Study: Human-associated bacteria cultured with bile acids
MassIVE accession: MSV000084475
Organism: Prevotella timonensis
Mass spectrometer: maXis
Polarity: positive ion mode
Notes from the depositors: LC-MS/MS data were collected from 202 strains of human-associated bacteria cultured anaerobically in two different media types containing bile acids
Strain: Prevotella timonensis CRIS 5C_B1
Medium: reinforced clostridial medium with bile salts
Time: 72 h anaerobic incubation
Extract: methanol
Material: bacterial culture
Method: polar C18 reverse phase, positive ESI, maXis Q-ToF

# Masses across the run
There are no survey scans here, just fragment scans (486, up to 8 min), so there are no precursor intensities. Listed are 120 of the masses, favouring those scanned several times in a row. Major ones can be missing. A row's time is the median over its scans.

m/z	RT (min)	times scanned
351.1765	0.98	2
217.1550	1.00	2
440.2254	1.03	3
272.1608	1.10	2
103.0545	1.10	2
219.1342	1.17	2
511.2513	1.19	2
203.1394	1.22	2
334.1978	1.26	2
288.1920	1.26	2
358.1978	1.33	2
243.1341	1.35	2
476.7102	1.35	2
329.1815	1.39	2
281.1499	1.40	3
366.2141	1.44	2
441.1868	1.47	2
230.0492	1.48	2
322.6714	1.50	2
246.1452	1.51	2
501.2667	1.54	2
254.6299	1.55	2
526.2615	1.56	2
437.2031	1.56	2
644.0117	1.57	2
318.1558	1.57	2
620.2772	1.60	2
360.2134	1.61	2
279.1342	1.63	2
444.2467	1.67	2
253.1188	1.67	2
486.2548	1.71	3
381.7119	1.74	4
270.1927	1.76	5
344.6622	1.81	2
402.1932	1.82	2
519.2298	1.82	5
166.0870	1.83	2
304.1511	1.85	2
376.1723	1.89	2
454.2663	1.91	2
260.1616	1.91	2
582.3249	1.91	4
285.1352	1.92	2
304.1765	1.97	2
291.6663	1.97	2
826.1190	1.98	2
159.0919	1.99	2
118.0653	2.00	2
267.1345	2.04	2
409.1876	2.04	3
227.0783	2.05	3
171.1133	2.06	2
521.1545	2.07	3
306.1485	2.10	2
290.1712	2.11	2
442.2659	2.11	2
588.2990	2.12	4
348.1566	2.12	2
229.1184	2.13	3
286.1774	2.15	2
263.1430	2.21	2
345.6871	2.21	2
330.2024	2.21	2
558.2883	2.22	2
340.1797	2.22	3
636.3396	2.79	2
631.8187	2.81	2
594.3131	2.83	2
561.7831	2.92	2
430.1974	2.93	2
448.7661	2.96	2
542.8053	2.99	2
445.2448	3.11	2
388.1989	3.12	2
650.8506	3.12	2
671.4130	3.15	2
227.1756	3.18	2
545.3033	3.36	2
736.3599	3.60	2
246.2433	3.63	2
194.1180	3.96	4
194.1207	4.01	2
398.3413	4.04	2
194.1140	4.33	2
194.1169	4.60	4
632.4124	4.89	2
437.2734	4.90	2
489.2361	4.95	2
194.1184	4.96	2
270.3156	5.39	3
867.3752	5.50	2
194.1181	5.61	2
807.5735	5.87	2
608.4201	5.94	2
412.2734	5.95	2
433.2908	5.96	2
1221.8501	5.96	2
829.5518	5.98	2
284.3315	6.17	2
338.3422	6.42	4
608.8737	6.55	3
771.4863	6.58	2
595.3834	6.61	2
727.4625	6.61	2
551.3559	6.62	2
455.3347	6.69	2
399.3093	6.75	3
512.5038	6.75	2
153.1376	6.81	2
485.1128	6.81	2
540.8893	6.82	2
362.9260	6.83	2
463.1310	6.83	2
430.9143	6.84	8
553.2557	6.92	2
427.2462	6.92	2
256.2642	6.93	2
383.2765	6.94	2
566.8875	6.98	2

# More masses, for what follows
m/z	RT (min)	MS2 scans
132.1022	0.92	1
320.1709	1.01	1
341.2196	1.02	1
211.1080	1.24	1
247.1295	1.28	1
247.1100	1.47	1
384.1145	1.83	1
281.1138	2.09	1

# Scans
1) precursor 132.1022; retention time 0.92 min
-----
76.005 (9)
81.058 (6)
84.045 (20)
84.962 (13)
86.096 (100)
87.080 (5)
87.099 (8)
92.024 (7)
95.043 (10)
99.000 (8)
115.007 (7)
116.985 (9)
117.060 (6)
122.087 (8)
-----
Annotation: Tentatively Leucine, CC(C)CC(N)C(=O)O or a related isomer (C6H13NO2, [M+H]+). Likely class: Carboxylic acids and derivatives.
Peak assignments:
- m/z 87.080 C5H11O+ loss of CH3NO
- m/z 86.096 C5H12N+ loss of CH2O2
- m/z 84.045 C4H6NO+

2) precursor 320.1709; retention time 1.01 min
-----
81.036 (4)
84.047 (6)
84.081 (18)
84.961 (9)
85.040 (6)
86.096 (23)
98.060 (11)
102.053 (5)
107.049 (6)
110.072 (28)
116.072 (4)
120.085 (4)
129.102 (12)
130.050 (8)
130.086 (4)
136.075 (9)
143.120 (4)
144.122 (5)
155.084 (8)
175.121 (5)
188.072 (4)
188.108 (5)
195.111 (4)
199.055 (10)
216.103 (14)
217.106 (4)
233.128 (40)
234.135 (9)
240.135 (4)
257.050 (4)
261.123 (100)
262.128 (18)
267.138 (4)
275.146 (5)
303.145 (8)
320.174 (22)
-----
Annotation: Tentatively N=C(N)NCCCC1NC(=O)C(Cc2ccc(O)cc2)NC1=O or a related isomer (C15H21N5O3, [M+H]+).
Peak assignments:
- m/z 320.174 C15H22N5O3+ precursor
- m/z 303.145 C15H19N4O3+ loss of NH3
- m/z 261.123 C14H17N2O3+ loss of CH5N3
- m/z 240.135 C11H18N3O3+ loss of C4H4N2
- m/z 233.128 C13H17N2O2+ loss of C2H5N3O
- m/z 188.108 C12H14NO+ loss of C3H8N4O2
- m/z 130.050 C5H8NO3+ loss of C10H14N4
- m/z 129.102 C6H13N2O+ loss of C9H9N3O2
- m/z 110.072 C5H8N3+
- m/z 107.049 C7H7O+
- m/z 98.060 C5H8NO+
- m/z 86.096 C5H12N+
- m/z 85.040 C3H5N2O+
- m/z 84.081 C5H10N+

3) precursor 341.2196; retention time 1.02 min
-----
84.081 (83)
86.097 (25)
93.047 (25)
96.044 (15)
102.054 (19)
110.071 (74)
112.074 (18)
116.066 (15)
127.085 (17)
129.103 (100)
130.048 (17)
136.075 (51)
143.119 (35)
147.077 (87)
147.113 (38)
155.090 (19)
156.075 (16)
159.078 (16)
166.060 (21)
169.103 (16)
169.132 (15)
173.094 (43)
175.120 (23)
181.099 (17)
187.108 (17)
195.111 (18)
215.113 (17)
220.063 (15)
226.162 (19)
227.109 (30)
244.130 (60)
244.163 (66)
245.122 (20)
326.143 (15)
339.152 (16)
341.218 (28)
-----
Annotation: Tentatively prolylprolyllysine, NCCCCC(NC(=O)C1CCCN1C(=O)C1CCCN1)C(=O)O or a related isomer (C16H28N4O4, [M+H]+). A better scan would help confirm this.
Peak assignments:
- m/z 341.218 C16H29N4O4+ precursor
- m/z 244.130 C10H18N3O4+ loss of C6H11N
- m/z 215.113 C8H15N4O3+ loss of C8H14O
- m/z 187.108 C8H15N2O3+ loss of C8H14N2O
- m/z 173.094 C10H11N3+•
- m/z 147.113 C6H15N2O2+ loss of C10H14N2O2
- m/z 147.077 C5H11N2O3+ loss of C11H18N2O
- m/z 136.075 C8H10NO+
- m/z 129.103 C6H13N2O+
- m/z 110.071 C5H8N3+
- m/z 96.044 C5H6NO+
- m/z 86.097 C5H12N+
- m/z 84.081 C5H10N+
Structure candidates for C16H28N4O4 [M+H]+, most likely first:
- prolylprolyllysine, NCCCCC(NC(=O)C1CCCN1C(=O)C1CCCN1)C(=O)O, p=0.29
- something else, p=0.71

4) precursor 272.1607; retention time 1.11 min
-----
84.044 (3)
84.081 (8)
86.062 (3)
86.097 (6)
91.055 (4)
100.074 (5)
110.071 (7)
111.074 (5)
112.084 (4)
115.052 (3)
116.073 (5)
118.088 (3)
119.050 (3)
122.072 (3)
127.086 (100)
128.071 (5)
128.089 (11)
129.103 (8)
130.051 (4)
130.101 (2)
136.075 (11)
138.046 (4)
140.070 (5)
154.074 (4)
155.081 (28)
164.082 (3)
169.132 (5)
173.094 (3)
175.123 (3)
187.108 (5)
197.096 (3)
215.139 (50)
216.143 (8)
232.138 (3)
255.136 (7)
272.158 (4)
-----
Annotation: Tentatively Gly-Pro-Val, CC(C)C(NC(=O)C1CCCN1C(=O)CN)C(=O)O or a related isomer (C12H21N3O4, [M+H]+).
Peak assignments:
- m/z 272.158 C12H22N3O4+ precursor
- m/z 215.139 C10H19N2O3+ loss of C2H3NO
- m/z 187.108 C8H15N2O3+ loss of C4H7NO
- m/z 155.081 C7H11N2O2+ loss of C5H11NO2
- m/z 140.070 C7H10NO2+ loss of C5H12N2O2
- m/z 136.075 C8H10NO+ loss of C4H12N2O3
- m/z 128.071 C6H10NO2+ loss of C6H12N2O2
- m/z 127.086 C6H11N2O+ loss of C6H11NO3
- m/z 110.071 C5H8N3+ loss of C7H14O4
- m/z 91.055 C7H7+ loss of C5H15N3O4
- m/z 86.097 C5H12N+ loss of C7H10N2O4
- m/z 84.081 C5H10N+ loss of C7H12N2O4

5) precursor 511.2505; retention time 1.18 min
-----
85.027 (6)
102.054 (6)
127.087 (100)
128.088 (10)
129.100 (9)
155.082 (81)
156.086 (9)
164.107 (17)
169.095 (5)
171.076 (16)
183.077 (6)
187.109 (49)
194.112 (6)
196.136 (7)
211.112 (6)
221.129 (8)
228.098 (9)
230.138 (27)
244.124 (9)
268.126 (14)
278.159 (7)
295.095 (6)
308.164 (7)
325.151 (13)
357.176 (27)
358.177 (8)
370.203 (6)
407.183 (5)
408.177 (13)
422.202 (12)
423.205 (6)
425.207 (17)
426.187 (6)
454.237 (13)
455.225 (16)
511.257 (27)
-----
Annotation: Tentatively CC(NC(=O)C1CCCN1C(=O)CNC(=O)C1CC(O)CN1C(=O)C1CCCN1C(=O)CN)C(=O)O or a related isomer (C22H34N6O8, [M+H]+).
Peak assignments:
- m/z 455.225 C19H31N6O7+ loss of C3H4O
- m/z 426.187 C19H28N3O8+ loss of C3H7N3
- m/z 422.202 C19H28N5O6+ loss of C3H7NO2
- m/z 408.177 C19H26N3O7+ loss of C3H9N3O
- m/z 357.176 C15H25N4O6+ loss of C7H10N2O2
- m/z 325.151 C14H21N4O5+ loss of C8H14N2O3
- m/z 268.126 C7H18N5O6+
- m/z 244.124 C5H18N5O6+
- m/z 230.138 C11H20NO4+
- m/z 228.098 C9H14N3O4+
- m/z 221.129 C12H17N2O2+
- m/z 211.112 C15H15O+
- m/z 183.077 C8H11N2O3+
- m/z 171.076 C7H11N2O3+
- m/z 164.107 C10H14NO+
- m/z 155.082 C7H11N2O2+
- m/z 127.087 C6H11N2O+

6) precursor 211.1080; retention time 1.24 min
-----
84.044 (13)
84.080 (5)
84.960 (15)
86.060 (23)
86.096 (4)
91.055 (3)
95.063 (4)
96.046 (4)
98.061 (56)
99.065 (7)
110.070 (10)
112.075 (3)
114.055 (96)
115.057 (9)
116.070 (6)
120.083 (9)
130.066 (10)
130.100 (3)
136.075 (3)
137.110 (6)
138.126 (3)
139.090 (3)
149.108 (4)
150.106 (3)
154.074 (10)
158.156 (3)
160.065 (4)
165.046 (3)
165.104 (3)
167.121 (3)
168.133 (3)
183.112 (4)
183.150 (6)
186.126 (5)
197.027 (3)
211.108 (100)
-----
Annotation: Tentatively Cyclic-Pro-hyp, O=C1C2CC(O)CN2C(=O)C2CCCN12 or a related isomer (C10H14N2O3, [M+H]+). Likely class: Carboxylic acids and derivatives.
Peak assignments:
- m/z 211.108 C10H15N2O3+ precursor
- m/z 154.074 C7H10N2O2+•
- m/z 130.066 C9H8N+
- m/z 116.070 C5H10NO2+ loss of C5H5NO
- m/z 114.055 C5H8NO2+ loss of C5H7NO
- m/z 98.061 C5H8NO+ loss of C5H7NO2
- m/z 86.096 C5H12N+ loss of C5H3NO3
- m/z 86.060 C4H8NO+ loss of C6H7NO2
- m/z 84.080 C5H10N+ loss of C5H5NO3
- m/z 84.044 C4H6NO+ loss of C6H9NO2

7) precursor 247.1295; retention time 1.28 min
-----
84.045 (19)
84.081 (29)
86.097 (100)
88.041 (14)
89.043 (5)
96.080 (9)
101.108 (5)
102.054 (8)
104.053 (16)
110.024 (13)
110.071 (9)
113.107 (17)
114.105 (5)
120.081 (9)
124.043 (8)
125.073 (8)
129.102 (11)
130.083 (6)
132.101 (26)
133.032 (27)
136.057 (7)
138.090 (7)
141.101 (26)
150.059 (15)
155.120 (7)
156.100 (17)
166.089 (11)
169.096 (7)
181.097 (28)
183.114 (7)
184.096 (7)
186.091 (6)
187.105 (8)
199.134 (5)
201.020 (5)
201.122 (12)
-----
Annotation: Tentatively aspartylleucine, CC(C)CC(NC(=O)C(N)CC(=O)O)C(=O)O or a related isomer (C10H18N2O5, [M+H]+). Likely class: Carboxylic acids and derivatives.
Peak assignments:
- m/z 201.122 C9H17N2O3+ loss of CH2O2
- m/z 184.096 C9H14NO3+ loss of CH5NO2
- m/z 183.114 C9H15N2O2+ loss of CH2O2 + H2O
- m/z 181.097 C9H13N2O2+
- m/z 169.096 C8H13N2O2+ loss of C2H6O3
- m/z 138.090 C8H12NO+ loss of C2H7NO4
- m/z 129.102 C6H13N2O+ loss of C4H6O4
- m/z 120.081 C8H10N+
- m/z 113.107 C6H13N2+ loss of C4H6O5
- m/z 110.024 C5H4NO2+
- m/z 102.054 C4H8NO2+ loss of C6H11NO3
- m/z 101.108 C5H13N2+ loss of C5H6O5
- m/z 96.080 C6H10N+ loss of C4H9NO5
- m/z 86.097 C5H12N+ loss of C5H7NO5
- m/z 84.081 C5H10N+ loss of C5H9NO5
- m/z 84.045 C4H6NO+ loss of C6H13NO4
Structure candidates for C10H18N2O5 [M+H]+, most likely first:
- aspartylleucine, CC(C)CC(NC(=O)C(N)CC(=O)O)C(=O)O, p=0.15
- Asp-Ile, CCC(C)C(NC(=O)C(N)CC(=O)O)C(=O)O, p=0.05
- Leu-Asp, CC(C)CC(N)C(=O)NC(CC(=O)O)C(=O)O, p=0.05
- 2-[(2-amino-3-carboxypropanoyl)amino]hexanoic acid, CCCCC(NC(=O)C(N)CC(=O)O)C(=O)O, p=0.03
- something else, p=0.72

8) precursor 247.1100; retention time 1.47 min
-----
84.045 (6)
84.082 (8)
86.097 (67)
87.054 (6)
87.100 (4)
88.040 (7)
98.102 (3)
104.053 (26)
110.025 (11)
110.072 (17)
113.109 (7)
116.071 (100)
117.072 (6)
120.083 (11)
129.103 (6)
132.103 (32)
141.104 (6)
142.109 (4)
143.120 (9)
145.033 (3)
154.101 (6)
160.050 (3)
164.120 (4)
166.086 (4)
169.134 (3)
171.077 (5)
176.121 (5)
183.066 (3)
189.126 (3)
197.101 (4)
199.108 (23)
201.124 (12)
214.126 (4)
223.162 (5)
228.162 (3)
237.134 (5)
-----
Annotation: Tentatively Methionylproline, CSCCC(N)C(=O)N1CCCC1C(=O)O or a related isomer (C10H18N2O3S, [M+H]+). Likely class: Carboxylic acids and derivatives. A better scan would help confirm this.
Peak assignments:
- m/z 201.124 C9H17N2O3+ loss of CH2S
- m/z 199.108 C9H15N2O3+ loss of CH4S
- m/z 171.077 C7H11N2O3+ loss of C3H8S
- m/z 166.086 C9H12NO2+
- m/z 116.071 C5H10NO2+ loss of C5H9NOS
- m/z 104.053 C4H10NS+ loss of C6H9NO3
- m/z 88.040 C3H6NO2+ loss of C7H13NOS
- m/z 86.097 C5H12N+ loss of C5H7NO3S
- m/z 84.082 C5H10N+ loss of C5H9NO3S
- m/z 84.045 C4H6NO+ loss of C6H13NO2S

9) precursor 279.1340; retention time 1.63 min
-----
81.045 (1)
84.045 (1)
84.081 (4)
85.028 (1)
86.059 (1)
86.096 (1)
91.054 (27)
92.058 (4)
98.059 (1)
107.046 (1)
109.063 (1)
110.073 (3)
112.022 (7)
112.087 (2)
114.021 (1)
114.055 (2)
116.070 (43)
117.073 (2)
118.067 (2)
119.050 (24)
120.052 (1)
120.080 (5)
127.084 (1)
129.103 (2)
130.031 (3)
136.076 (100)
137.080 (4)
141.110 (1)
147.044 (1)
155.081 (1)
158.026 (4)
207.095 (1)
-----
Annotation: C14H18N2O4, [M+H]+: tyrosyl-proline or an isomer (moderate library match). NC(Cc1ccc(O)cc1)C(=O)N1CCCC1C(=O)O. Compound class: Carboxylic acids and derivatives.
Peak assignments:
- m/z 147.044 C9H7O2+ loss of C5H12N2O2
- m/z 136.076 C8H10NO+ loss of C6H9NO3
- m/z 119.050 C8H7O+ loss of C6H12N2O3
- m/z 116.070 C5H10NO2+ loss of C9H9NO2
- m/z 114.055 C5H8NO2+ loss of C9H11NO2
- m/z 91.054 C7H7+ loss of C7H12N2O4

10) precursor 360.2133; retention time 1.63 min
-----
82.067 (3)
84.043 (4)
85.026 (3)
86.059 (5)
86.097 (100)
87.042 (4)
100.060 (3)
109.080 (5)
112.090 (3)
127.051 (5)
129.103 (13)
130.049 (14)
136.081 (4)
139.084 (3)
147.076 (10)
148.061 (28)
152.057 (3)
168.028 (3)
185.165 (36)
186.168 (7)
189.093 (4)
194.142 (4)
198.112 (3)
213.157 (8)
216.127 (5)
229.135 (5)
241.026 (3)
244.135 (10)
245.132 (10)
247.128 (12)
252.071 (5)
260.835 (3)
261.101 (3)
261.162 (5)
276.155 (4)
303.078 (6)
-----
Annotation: Tentatively Leu-Val-Glu, CC(C)CC(N)C(=O)NC(C(=O)NC(CCC(=O)O)C(=O)O)C(C)C or a related isomer (C16H29N3O6, [M+H]+).
Peak assignments:
- m/z 247.128 C10H19N2O5+ loss of C6H11NO
- m/z 229.135 C14H17N2O+
- m/z 185.165 C10H21N2O+ loss of C6H9NO5
- m/z 148.061 C5H10NO4+
- m/z 147.076 C5H11N2O3+
- m/z 130.049 C5H8NO3+
- m/z 129.103 C6H13N2O+
- m/z 86.097 C5H12N+
- m/z 86.059 C4H8NO+
Structure candidates for C16H29N3O6 [M+H]+, most likely first:
- Leu-Val-Glu, CC(C)CC(N)C(=O)NC(C(=O)NC(CCC(=O)O)C(=O)O)C(C)C, p=0.29
- Ile-Val-Glu, CCC(C)C(N)C(=O)NC(C(=O)NC(CCC(=O)O)C(=O)O)C(C)C, p=0.13
- something else, p=0.58

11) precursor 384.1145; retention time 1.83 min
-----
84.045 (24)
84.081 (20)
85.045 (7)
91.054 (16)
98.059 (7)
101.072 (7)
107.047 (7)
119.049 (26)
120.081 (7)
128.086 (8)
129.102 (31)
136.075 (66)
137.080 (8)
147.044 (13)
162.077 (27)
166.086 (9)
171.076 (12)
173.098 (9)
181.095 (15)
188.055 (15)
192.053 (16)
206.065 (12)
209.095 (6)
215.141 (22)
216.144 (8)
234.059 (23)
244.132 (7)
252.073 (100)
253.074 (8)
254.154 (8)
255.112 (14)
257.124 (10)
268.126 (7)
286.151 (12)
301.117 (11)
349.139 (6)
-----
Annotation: [M+H]+ of C14H17N5O8, probably S-N6-succinyladenosine, O=C(O)CC(Nc1ncnc2c1ncn2C1OC(CO)C(O)C1O)C(=O)O. Likely class: Purine nucleosides.
Peak assignments:
- m/z 255.112 C13H13N5O+•
- m/z 252.073 C9H10N5O4+ (*n1cnc2c(NC(CC(=O)O)C(=O)O)ncnc21)
- m/z 234.059 C6H10N4O6+•
- m/z 206.065 C7H12NO6+ loss of C7H6N4O2
- m/z 188.055 C7H10NO5+ loss of C7H8N4O3
- m/z 171.076 C7H11N2O3+
- m/z 166.086 C9H12NO2+
- m/z 162.077 C7H8N5+
- m/z 147.044 C9H7O2+
- m/z 136.075 C8H10NO+
- m/z 129.102 C6H13N2O+
- m/z 120.081 C8H10N+
- m/z 119.049 C8H7O+
- m/z 98.059 C5H8NO+
- m/z 91.054 C7H7+
- m/z 84.081 C5H10N+
- m/z 84.045 C4H6NO+
Structure candidates for C14H17N5O8 [M+H]+, most likely first:
- S-N6-succinyladenosine, O=C(O)CC(Nc1ncnc2c1ncn2C1OC(CO)C(O)C1O)C(=O)O, p=0.77
- something else, p=0.23

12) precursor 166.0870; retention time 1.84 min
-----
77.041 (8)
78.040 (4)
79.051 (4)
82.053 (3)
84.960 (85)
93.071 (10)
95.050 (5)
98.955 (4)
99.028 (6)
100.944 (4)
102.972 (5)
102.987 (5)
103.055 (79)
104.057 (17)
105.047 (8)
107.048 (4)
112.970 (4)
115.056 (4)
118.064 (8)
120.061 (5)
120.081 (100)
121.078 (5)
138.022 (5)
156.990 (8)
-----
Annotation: [M+H]+ of C9H11NO2, probably Phenylalanine, NC(Cc1ccccc1)C(=O)O. Likely class: Carboxylic acids and derivatives. A better scan would help confirm this.
Peak assignments:
- m/z 120.081 C8H10N+ phenylalanine immonium
- m/z 103.055 C8H7+ loss of CH5NO2
- m/z 95.050 C6H7O+ loss of C3H5NO
Structure candidates for C9H11NO2 [M+H]+, most likely first:
- Phenylalanine, NC(Cc1ccccc1)C(=O)O, p=0.80
- something else, p=0.20

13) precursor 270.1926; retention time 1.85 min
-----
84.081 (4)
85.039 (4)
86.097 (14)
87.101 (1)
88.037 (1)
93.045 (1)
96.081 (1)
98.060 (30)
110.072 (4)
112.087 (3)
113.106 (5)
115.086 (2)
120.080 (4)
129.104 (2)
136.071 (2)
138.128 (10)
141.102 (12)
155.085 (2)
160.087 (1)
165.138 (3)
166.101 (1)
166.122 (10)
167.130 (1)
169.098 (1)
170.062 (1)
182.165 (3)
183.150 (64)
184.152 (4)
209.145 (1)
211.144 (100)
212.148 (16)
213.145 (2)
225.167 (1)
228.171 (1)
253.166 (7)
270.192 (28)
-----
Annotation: C12H24N5O2+; most likely C12H23N5O2 as [M+H]+. No structure assigned.
Peak assignments:
- m/z 270.192 C12H24N5O2+ precursor
- m/z 253.166 C12H21N4O2+ loss of NH3
- m/z 211.144 C11H19N2O2+ loss of CH5N3
- m/z 183.150 C10H19N2O+ loss of C2H5N3O
- m/z 166.122 C10H16NO+ loss of C2H8N4O
- m/z 141.102 C7H13N2O+ loss of C5H11N3O
- m/z 138.128 C9H16N+ loss of C3H8N4O2
- m/z 113.106 C6H13N2+ loss of C6H11N3O2
- m/z 98.060 C5H8NO+ loss of C7H16N4O
- m/z 86.097 C5H12N+ loss of C7H12N4O2
- m/z 84.081 C5H10N+ loss of C7H14N4O2
Structure candidates for C12H23N5O2 [M+H]+, most likely first:
- cyclo(L-Leu-Arg), CC(C)CC1NC(=O)C(CCCNC(=N)N)NC1=O, p=0.44
- CCC(C)C1NC(=O)C(CCCNC(=N)N)NC1=O (in silico), p=0.07
- something else, p=0.49

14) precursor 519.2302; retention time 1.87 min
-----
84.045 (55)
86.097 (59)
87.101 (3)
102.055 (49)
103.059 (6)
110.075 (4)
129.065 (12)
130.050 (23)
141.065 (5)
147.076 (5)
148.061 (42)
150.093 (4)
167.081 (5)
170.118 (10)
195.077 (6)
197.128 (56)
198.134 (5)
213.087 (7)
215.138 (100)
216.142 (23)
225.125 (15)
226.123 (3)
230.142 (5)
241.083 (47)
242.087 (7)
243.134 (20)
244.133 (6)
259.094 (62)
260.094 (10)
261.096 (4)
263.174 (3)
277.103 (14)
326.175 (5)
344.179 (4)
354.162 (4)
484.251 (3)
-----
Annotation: C21H35N4O11+; most likely C21H34N4O11 as [M+H]+. No structure assigned. Likely class: Polypeptides.
Peak assignments:
- m/z 326.175 C20H24NO3+
- m/z 277.103 C10H17N2O7+
- m/z 259.094 C13H13N3O3+•
- m/z 244.133 C15H18NO2+
- m/z 243.134 C11H19N2O4+
- m/z 241.083 C13H11N3O2+•
- m/z 225.125 C14H15N3+•
- m/z 215.138 C10H19N2O3+
- m/z 213.087 C9H13N2O4+
- m/z 197.128 C10H17N2O2+
- m/z 195.077 C9H11N2O3+
- m/z 170.118 C9H16NO2+
- m/z 167.081 C8H11N2O2+
- m/z 148.061 C5H10NO4+
- m/z 147.076 C5H11N2O3+
- m/z 130.050 C5H8NO3+
- m/z 129.065 C5H9N2O2+
- m/z 102.055 C4H8NO2+
- m/z 86.097 C5H12N+
- m/z 84.045 C4H6NO+
Structure candidates for C21H34N4O11 [M+H]+, most likely first:
- CC(C)CC(NC(=O)C(N)CCC(=O)O)C(=O)NC(CCC(=O)O)C(=O)NC(CCC(=O)O)C(=O)O (in silico), p=0.15
- something else, p=0.85

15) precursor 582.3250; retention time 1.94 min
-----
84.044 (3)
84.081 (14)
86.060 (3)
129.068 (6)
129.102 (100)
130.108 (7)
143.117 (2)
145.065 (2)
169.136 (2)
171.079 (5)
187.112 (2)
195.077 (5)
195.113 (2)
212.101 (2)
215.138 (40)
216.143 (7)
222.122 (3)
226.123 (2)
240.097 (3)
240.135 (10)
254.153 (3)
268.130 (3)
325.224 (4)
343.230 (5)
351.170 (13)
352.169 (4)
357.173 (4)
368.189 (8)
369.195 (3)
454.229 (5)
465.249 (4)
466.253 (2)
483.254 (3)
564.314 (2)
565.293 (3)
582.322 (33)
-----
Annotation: C26H44N7O8+; most likely C26H43N7O8 as [M+H]+. No structure assigned. Likely class: Polypeptides.
Peak assignments:
- m/z 582.322 C26H44N7O8+ precursor
- m/z 454.229 C20H32N5O7+ loss of C6H12N2O
- m/z 368.189 C11H26N7O7+
- m/z 343.230 C11H31N6O6+
- m/z 215.138 C10H19N2O3+
- m/z 195.077 C9H11N2O3+
- m/z 171.079 C12H11O+
- m/z 129.102 C6H13N2O+
- m/z 84.081 C5H10N+

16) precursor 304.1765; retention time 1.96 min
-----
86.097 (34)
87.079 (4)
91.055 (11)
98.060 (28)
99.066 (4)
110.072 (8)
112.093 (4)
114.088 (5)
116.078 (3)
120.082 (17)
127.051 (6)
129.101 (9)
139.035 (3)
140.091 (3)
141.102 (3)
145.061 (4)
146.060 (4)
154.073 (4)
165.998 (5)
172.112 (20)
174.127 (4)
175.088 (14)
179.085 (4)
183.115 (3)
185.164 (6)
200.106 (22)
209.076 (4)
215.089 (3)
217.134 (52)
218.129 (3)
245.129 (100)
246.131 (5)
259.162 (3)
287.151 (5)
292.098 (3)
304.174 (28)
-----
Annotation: Likely N=C(N)NCCCC1NC(=O)C(Cc2ccccc2)NC1=O or a close isomer (C15H21N5O2, [M+H]+).
Peak assignments:
- m/z 304.174 C15H22N5O2+ precursor
- m/z 287.151 C15H19N4O2+ loss of NH3
- m/z 245.129 C14H17N2O2+ loss of CH5N3
- m/z 217.134 C13H17N2O+ loss of C2H5N3O
- m/z 200.106 C13H14NO+ loss of C2H8N4O
- m/z 172.112 C12H14N+ loss of C3H8N4O2
- m/z 129.101 C6H13N2O+ loss of C9H9N3O
- m/z 127.051 C5H7N2O2+ loss of C10H15N3
- m/z 110.072 C5H8N3+ loss of C10H14N2O2
- m/z 98.060 C5H8NO+
- m/z 91.055 C7H7+
- m/z 86.097 C5H12N+

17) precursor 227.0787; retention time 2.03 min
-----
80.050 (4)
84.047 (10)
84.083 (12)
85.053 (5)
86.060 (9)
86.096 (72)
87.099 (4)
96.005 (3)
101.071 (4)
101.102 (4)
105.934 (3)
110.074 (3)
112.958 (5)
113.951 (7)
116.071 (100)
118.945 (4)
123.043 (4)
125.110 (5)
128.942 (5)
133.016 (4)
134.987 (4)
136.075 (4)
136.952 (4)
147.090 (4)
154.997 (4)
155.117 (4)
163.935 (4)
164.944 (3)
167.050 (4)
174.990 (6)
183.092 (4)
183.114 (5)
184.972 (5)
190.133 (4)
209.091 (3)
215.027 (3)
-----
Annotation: [M+Na]+ of C11H12N2O2, probably Tryptophan, NC(Cc1c[nH]c2ccccc12)C(=O)O. Another ion of the same compound would help confirm this.
Peak assignments:
- m/z 136.075 C8H10NO+ loss of C3H2NNaO
- m/z 123.043 C7H7O2+ loss of C4H5N2Na
- m/z 116.071 C5H10NO2+ loss of C6H2NNa
- m/z 86.060 C4H8NO+ loss of C7H4NNaO

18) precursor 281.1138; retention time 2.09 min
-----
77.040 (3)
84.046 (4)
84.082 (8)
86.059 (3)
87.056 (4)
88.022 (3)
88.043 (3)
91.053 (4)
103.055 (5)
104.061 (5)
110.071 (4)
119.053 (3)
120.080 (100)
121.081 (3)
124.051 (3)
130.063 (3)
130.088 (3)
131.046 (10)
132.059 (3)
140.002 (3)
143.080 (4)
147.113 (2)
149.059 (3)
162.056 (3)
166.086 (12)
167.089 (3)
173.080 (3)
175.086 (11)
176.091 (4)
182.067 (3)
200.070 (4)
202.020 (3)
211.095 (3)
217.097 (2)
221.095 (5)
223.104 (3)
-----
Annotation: Asp-Phe, NC(CC(=O)O)C(=O)NC(Cc1ccccc1)C(=O)O or a close isomer (C13H16N2O5, [M+H]+). Likely class: Carboxylic acids and derivatives.
Peak assignments:
- m/z 200.070 C12H10NO2+
- m/z 175.086 C10H11N2O+ loss of C3H6O4
- m/z 166.086 C9H12NO2+ loss of C4H5NO3
- m/z 131.046 C4H7N2O3+ loss of C9H10O2
- m/z 120.080 C8H10N+ loss of C5H7NO5
- m/z 91.053 C7H7+ loss of C6H10N2O5

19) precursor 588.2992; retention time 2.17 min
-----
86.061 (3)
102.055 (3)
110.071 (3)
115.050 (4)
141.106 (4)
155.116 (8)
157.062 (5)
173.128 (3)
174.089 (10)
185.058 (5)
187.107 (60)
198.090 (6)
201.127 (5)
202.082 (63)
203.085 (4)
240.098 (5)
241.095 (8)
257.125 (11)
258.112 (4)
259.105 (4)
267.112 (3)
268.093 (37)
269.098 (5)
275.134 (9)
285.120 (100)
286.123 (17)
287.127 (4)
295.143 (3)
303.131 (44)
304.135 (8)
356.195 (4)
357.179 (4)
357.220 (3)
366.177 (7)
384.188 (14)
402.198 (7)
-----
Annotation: C24H42N7O10+; most likely C24H41N7O10 as [M+H]+. No structure assigned. Likely class: Carboxylic acids and derivatives.
Peak assignments:
- m/z 402.198 C16H28N5O7+ loss of C8H14N2O3
- m/z 303.131 C11H19N4O6+
- m/z 285.120 C11H17N4O5+
- m/z 275.134 C10H19N4O5+
- m/z 258.112 C15H16NO3+
- m/z 257.125 C10H17N4O4+
- m/z 201.127 C14H17O+
- m/z 187.107 C8H15N2O3+
- m/z 185.058 C8H5N6+
- m/z 115.050 C4H7N2O2+

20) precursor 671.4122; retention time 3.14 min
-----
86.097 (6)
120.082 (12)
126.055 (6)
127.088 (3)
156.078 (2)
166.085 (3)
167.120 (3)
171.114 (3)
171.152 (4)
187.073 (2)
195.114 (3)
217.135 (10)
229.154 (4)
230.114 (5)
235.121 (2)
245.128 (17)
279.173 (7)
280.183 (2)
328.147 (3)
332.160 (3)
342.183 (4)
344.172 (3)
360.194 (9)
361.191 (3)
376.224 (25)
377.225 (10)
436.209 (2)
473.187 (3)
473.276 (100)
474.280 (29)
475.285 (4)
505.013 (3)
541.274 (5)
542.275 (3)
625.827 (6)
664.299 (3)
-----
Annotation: Tentatively CC(C)CC(NC(=O)C(Cc1ccccc1)NC(=O)C1CCCN1C(=O)C1CCCN1C(=O)C(NC(=O)C(N)C(C)C)C(C)C)C(=O)O or a related isomer (C35H54N6O7, [M+H]+). Likely class: Polypeptides.
Peak assignments:
- m/z 541.274 C27H37N6O6+ loss of C8H18O
- m/z 473.276 C25H37N4O5+ loss of C10H18N2O2
- m/z 376.224 C20H30N3O4+
- m/z 279.173 C20H23O+
- m/z 245.128 C14H17N2O2+
- m/z 230.114 C9H16N3O4+
- m/z 126.055 C6H8NO2+
- m/z 86.097 C5H12N+

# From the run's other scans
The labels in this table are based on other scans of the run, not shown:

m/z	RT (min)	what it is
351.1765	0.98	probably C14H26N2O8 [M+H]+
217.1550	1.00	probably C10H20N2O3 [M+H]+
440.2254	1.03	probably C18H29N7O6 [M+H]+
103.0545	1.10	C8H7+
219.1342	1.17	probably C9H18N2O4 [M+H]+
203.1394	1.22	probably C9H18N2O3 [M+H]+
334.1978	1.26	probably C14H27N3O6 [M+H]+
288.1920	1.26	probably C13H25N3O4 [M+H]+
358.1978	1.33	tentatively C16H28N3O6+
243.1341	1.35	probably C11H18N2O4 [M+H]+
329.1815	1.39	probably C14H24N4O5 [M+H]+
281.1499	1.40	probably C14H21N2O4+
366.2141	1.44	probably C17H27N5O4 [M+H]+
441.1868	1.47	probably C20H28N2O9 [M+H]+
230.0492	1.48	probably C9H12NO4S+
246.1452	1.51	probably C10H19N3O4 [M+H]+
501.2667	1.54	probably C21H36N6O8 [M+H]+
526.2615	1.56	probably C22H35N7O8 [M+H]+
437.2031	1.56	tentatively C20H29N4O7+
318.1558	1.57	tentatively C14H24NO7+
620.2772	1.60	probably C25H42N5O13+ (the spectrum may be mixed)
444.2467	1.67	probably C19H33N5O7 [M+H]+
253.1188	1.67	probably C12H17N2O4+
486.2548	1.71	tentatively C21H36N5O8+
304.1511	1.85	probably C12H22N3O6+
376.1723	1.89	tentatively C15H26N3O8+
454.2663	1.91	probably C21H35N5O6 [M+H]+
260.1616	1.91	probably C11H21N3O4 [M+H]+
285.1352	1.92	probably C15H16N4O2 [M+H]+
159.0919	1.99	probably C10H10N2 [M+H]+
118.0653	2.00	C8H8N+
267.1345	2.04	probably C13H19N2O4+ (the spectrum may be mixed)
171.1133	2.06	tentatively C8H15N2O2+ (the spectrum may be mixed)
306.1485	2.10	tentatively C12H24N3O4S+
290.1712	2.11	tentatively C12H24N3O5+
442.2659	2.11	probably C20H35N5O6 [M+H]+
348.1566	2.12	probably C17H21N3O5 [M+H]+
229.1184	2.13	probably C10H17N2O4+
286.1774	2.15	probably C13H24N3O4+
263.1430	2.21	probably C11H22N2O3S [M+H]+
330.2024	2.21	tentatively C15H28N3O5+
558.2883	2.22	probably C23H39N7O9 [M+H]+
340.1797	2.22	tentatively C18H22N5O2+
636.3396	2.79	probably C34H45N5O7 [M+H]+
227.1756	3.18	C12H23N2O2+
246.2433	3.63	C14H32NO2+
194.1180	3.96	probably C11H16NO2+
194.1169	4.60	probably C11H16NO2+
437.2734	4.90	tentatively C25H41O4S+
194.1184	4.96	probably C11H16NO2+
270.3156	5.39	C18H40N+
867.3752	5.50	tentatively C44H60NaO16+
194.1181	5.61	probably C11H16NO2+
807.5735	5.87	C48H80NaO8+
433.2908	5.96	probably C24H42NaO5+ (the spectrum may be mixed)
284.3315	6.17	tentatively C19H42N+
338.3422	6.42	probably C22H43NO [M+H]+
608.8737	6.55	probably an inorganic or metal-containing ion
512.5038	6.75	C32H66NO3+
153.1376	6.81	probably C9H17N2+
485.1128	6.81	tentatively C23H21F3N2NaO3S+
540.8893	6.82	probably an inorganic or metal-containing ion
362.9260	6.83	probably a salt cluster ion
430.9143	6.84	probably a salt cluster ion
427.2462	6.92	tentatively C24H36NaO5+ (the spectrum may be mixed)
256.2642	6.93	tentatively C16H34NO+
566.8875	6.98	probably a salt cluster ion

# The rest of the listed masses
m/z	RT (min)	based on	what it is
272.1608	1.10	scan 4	tentatively Gly-Pro-Val or an isomer, C12H21N3O4 [M+H]+
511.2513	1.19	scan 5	tentatively CC(NC(=O)C1CCCN1C(=O)CNC(=O)C1CC(O)CN1C(=O)C1CCCN1C(=O)CN)C(=O)O or an isomer, C22H34N6O8 [M+H]+
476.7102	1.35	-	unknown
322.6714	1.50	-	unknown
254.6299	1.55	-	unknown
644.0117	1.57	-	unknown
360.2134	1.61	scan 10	tentatively Leu-Val-Glu or an isomer, C16H29N3O6 [M+H]+
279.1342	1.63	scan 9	tentatively tyrosyl-proline or an isomer, C14H18N2O4 [M+H]+
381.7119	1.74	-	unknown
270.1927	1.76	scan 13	probably C12H23N5O2 [M+H]+
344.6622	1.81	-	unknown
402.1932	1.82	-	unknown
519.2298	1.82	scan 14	probably C21H34N4O11 [M+H]+
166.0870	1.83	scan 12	likely Phenylalanine, C9H11NO2 [M+H]+
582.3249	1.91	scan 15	probably C26H43N7O8 [M+H]+
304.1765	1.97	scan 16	likely N=C(N)NCCCC1NC(=O)C(Cc2ccccc2)NC1=O or an isomer, C15H21N5O2 [M+H]+
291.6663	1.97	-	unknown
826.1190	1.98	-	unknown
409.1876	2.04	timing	probably [2M+H]+ of the molecule that gives 227.0783 (likely Tryptophan)
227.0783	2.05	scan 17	likely Tryptophan, C11H12N2O2 [M+Na]+
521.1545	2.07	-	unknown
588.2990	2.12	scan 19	probably C24H41N7O10 [M+H]+
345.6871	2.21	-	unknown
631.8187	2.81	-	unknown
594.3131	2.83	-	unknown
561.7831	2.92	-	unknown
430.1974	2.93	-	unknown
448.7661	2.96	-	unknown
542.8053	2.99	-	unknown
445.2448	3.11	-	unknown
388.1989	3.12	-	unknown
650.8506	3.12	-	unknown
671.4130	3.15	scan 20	tentatively CC(C)CC(NC(=O)C(Cc1ccccc1)NC(=O)C1CCCN1C(=O)C1CCCN1C(=O)C(NC(=O)C(N)C(C)C)C(C)C)C(=O)O or an isomer, C35H54N6O7 [M+H]+
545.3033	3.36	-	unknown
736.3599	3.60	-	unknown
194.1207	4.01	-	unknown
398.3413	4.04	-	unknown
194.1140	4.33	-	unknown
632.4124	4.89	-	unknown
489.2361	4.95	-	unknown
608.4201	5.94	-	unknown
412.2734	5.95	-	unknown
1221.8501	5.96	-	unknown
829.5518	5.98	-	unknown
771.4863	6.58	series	probably a PEG-type polymer or detergent, one of a series with steps of C2H4O
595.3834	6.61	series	probably a PEG-type polymer or detergent, one of a series with steps of C2H4O
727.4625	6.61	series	probably a PEG-type polymer or detergent, one of a series with steps of C2H4O
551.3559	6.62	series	probably a PEG-type polymer or detergent, one of a series with steps of C2H4O
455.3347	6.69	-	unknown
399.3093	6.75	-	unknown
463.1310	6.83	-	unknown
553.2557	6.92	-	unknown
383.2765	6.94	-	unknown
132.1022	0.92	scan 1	tentatively Leucine or an isomer, C6H13NO2 [M+H]+
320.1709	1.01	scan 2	tentatively N=C(N)NCCCC1NC(=O)C(Cc2ccc(O)cc2)NC1=O or an isomer, C15H21N5O3 [M+H]+
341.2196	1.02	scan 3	tentatively prolylprolyllysine or an isomer, C16H28N4O4 [M+H]+
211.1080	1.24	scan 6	tentatively Cyclic-Pro-hyp or an isomer, C10H14N2O3 [M+H]+
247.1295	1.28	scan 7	tentatively aspartylleucine or an isomer, C10H18N2O5 [M+H]+
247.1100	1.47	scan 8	tentatively Methionylproline or an isomer, C10H18N2O3S [M+H]+
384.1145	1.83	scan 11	likely S-N6-succinyladenosine, C14H17N5O8 [M+H]+
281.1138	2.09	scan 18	Asp-Phe or an isomer, C13H16N2O5 [M+H]+

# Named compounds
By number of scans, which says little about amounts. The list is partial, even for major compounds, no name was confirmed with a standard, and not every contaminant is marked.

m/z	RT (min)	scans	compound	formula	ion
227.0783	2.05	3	likely Tryptophan	C11H12N2O2	[M+Na]+
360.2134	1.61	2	tentatively Leu-Val-Glu or an isomer	C16H29N3O6	[M+H]+
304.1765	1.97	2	likely N=C(N)NCCCC1NC(=O)C(Cc2ccccc2)NC1=O or an isomer	C15H21N5O2	[M+H]+
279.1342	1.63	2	tentatively tyrosyl-proline or an isomer	C14H18N2O4	[M+H]+
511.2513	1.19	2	tentatively CC(NC(=O)C1CCCN1C(=O)CNC(=O)C1CC(O)CN1C(=O)C1CCCN1C(=O)CN)C(=O)O or an isomer	C22H34N6O8	[M+H]+
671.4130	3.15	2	tentatively CC(C)CC(NC(=O)C(Cc1ccccc1)NC(=O)C1CCCN1C(=O)C1CCCN1C(=O)C(NC(=O)C(N)C(C)C)C(C)C)C(=O)O or an isomer	C35H54N6O7	[M+H]+
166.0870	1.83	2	likely Phenylalanine	C9H11NO2	[M+H]+
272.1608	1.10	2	tentatively Gly-Pro-Val or an isomer	C12H21N3O4	[M+H]+
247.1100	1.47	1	tentatively Methionylproline or an isomer	C10H18N2O3S	[M+H]+
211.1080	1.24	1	tentatively Cyclic-Pro-hyp or an isomer	C10H14N2O3	[M+H]+
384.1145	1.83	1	likely S-N6-succinyladenosine	C14H17N5O8	[M+H]+
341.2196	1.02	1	tentatively prolylprolyllysine or an isomer	C16H28N4O4	[M+H]+
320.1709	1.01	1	tentatively N=C(N)NCCCC1NC(=O)C(Cc2ccc(O)cc2)NC1=O or an isomer	C15H21N5O3	[M+H]+
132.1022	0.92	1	tentatively Leucine or an isomer	C6H13NO2	[M+H]+
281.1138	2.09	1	Asp-Phe or an isomer	C13H16N2O5	[M+H]+
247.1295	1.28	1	tentatively aspartylleucine or an isomer	C10H18N2O5	[M+H]+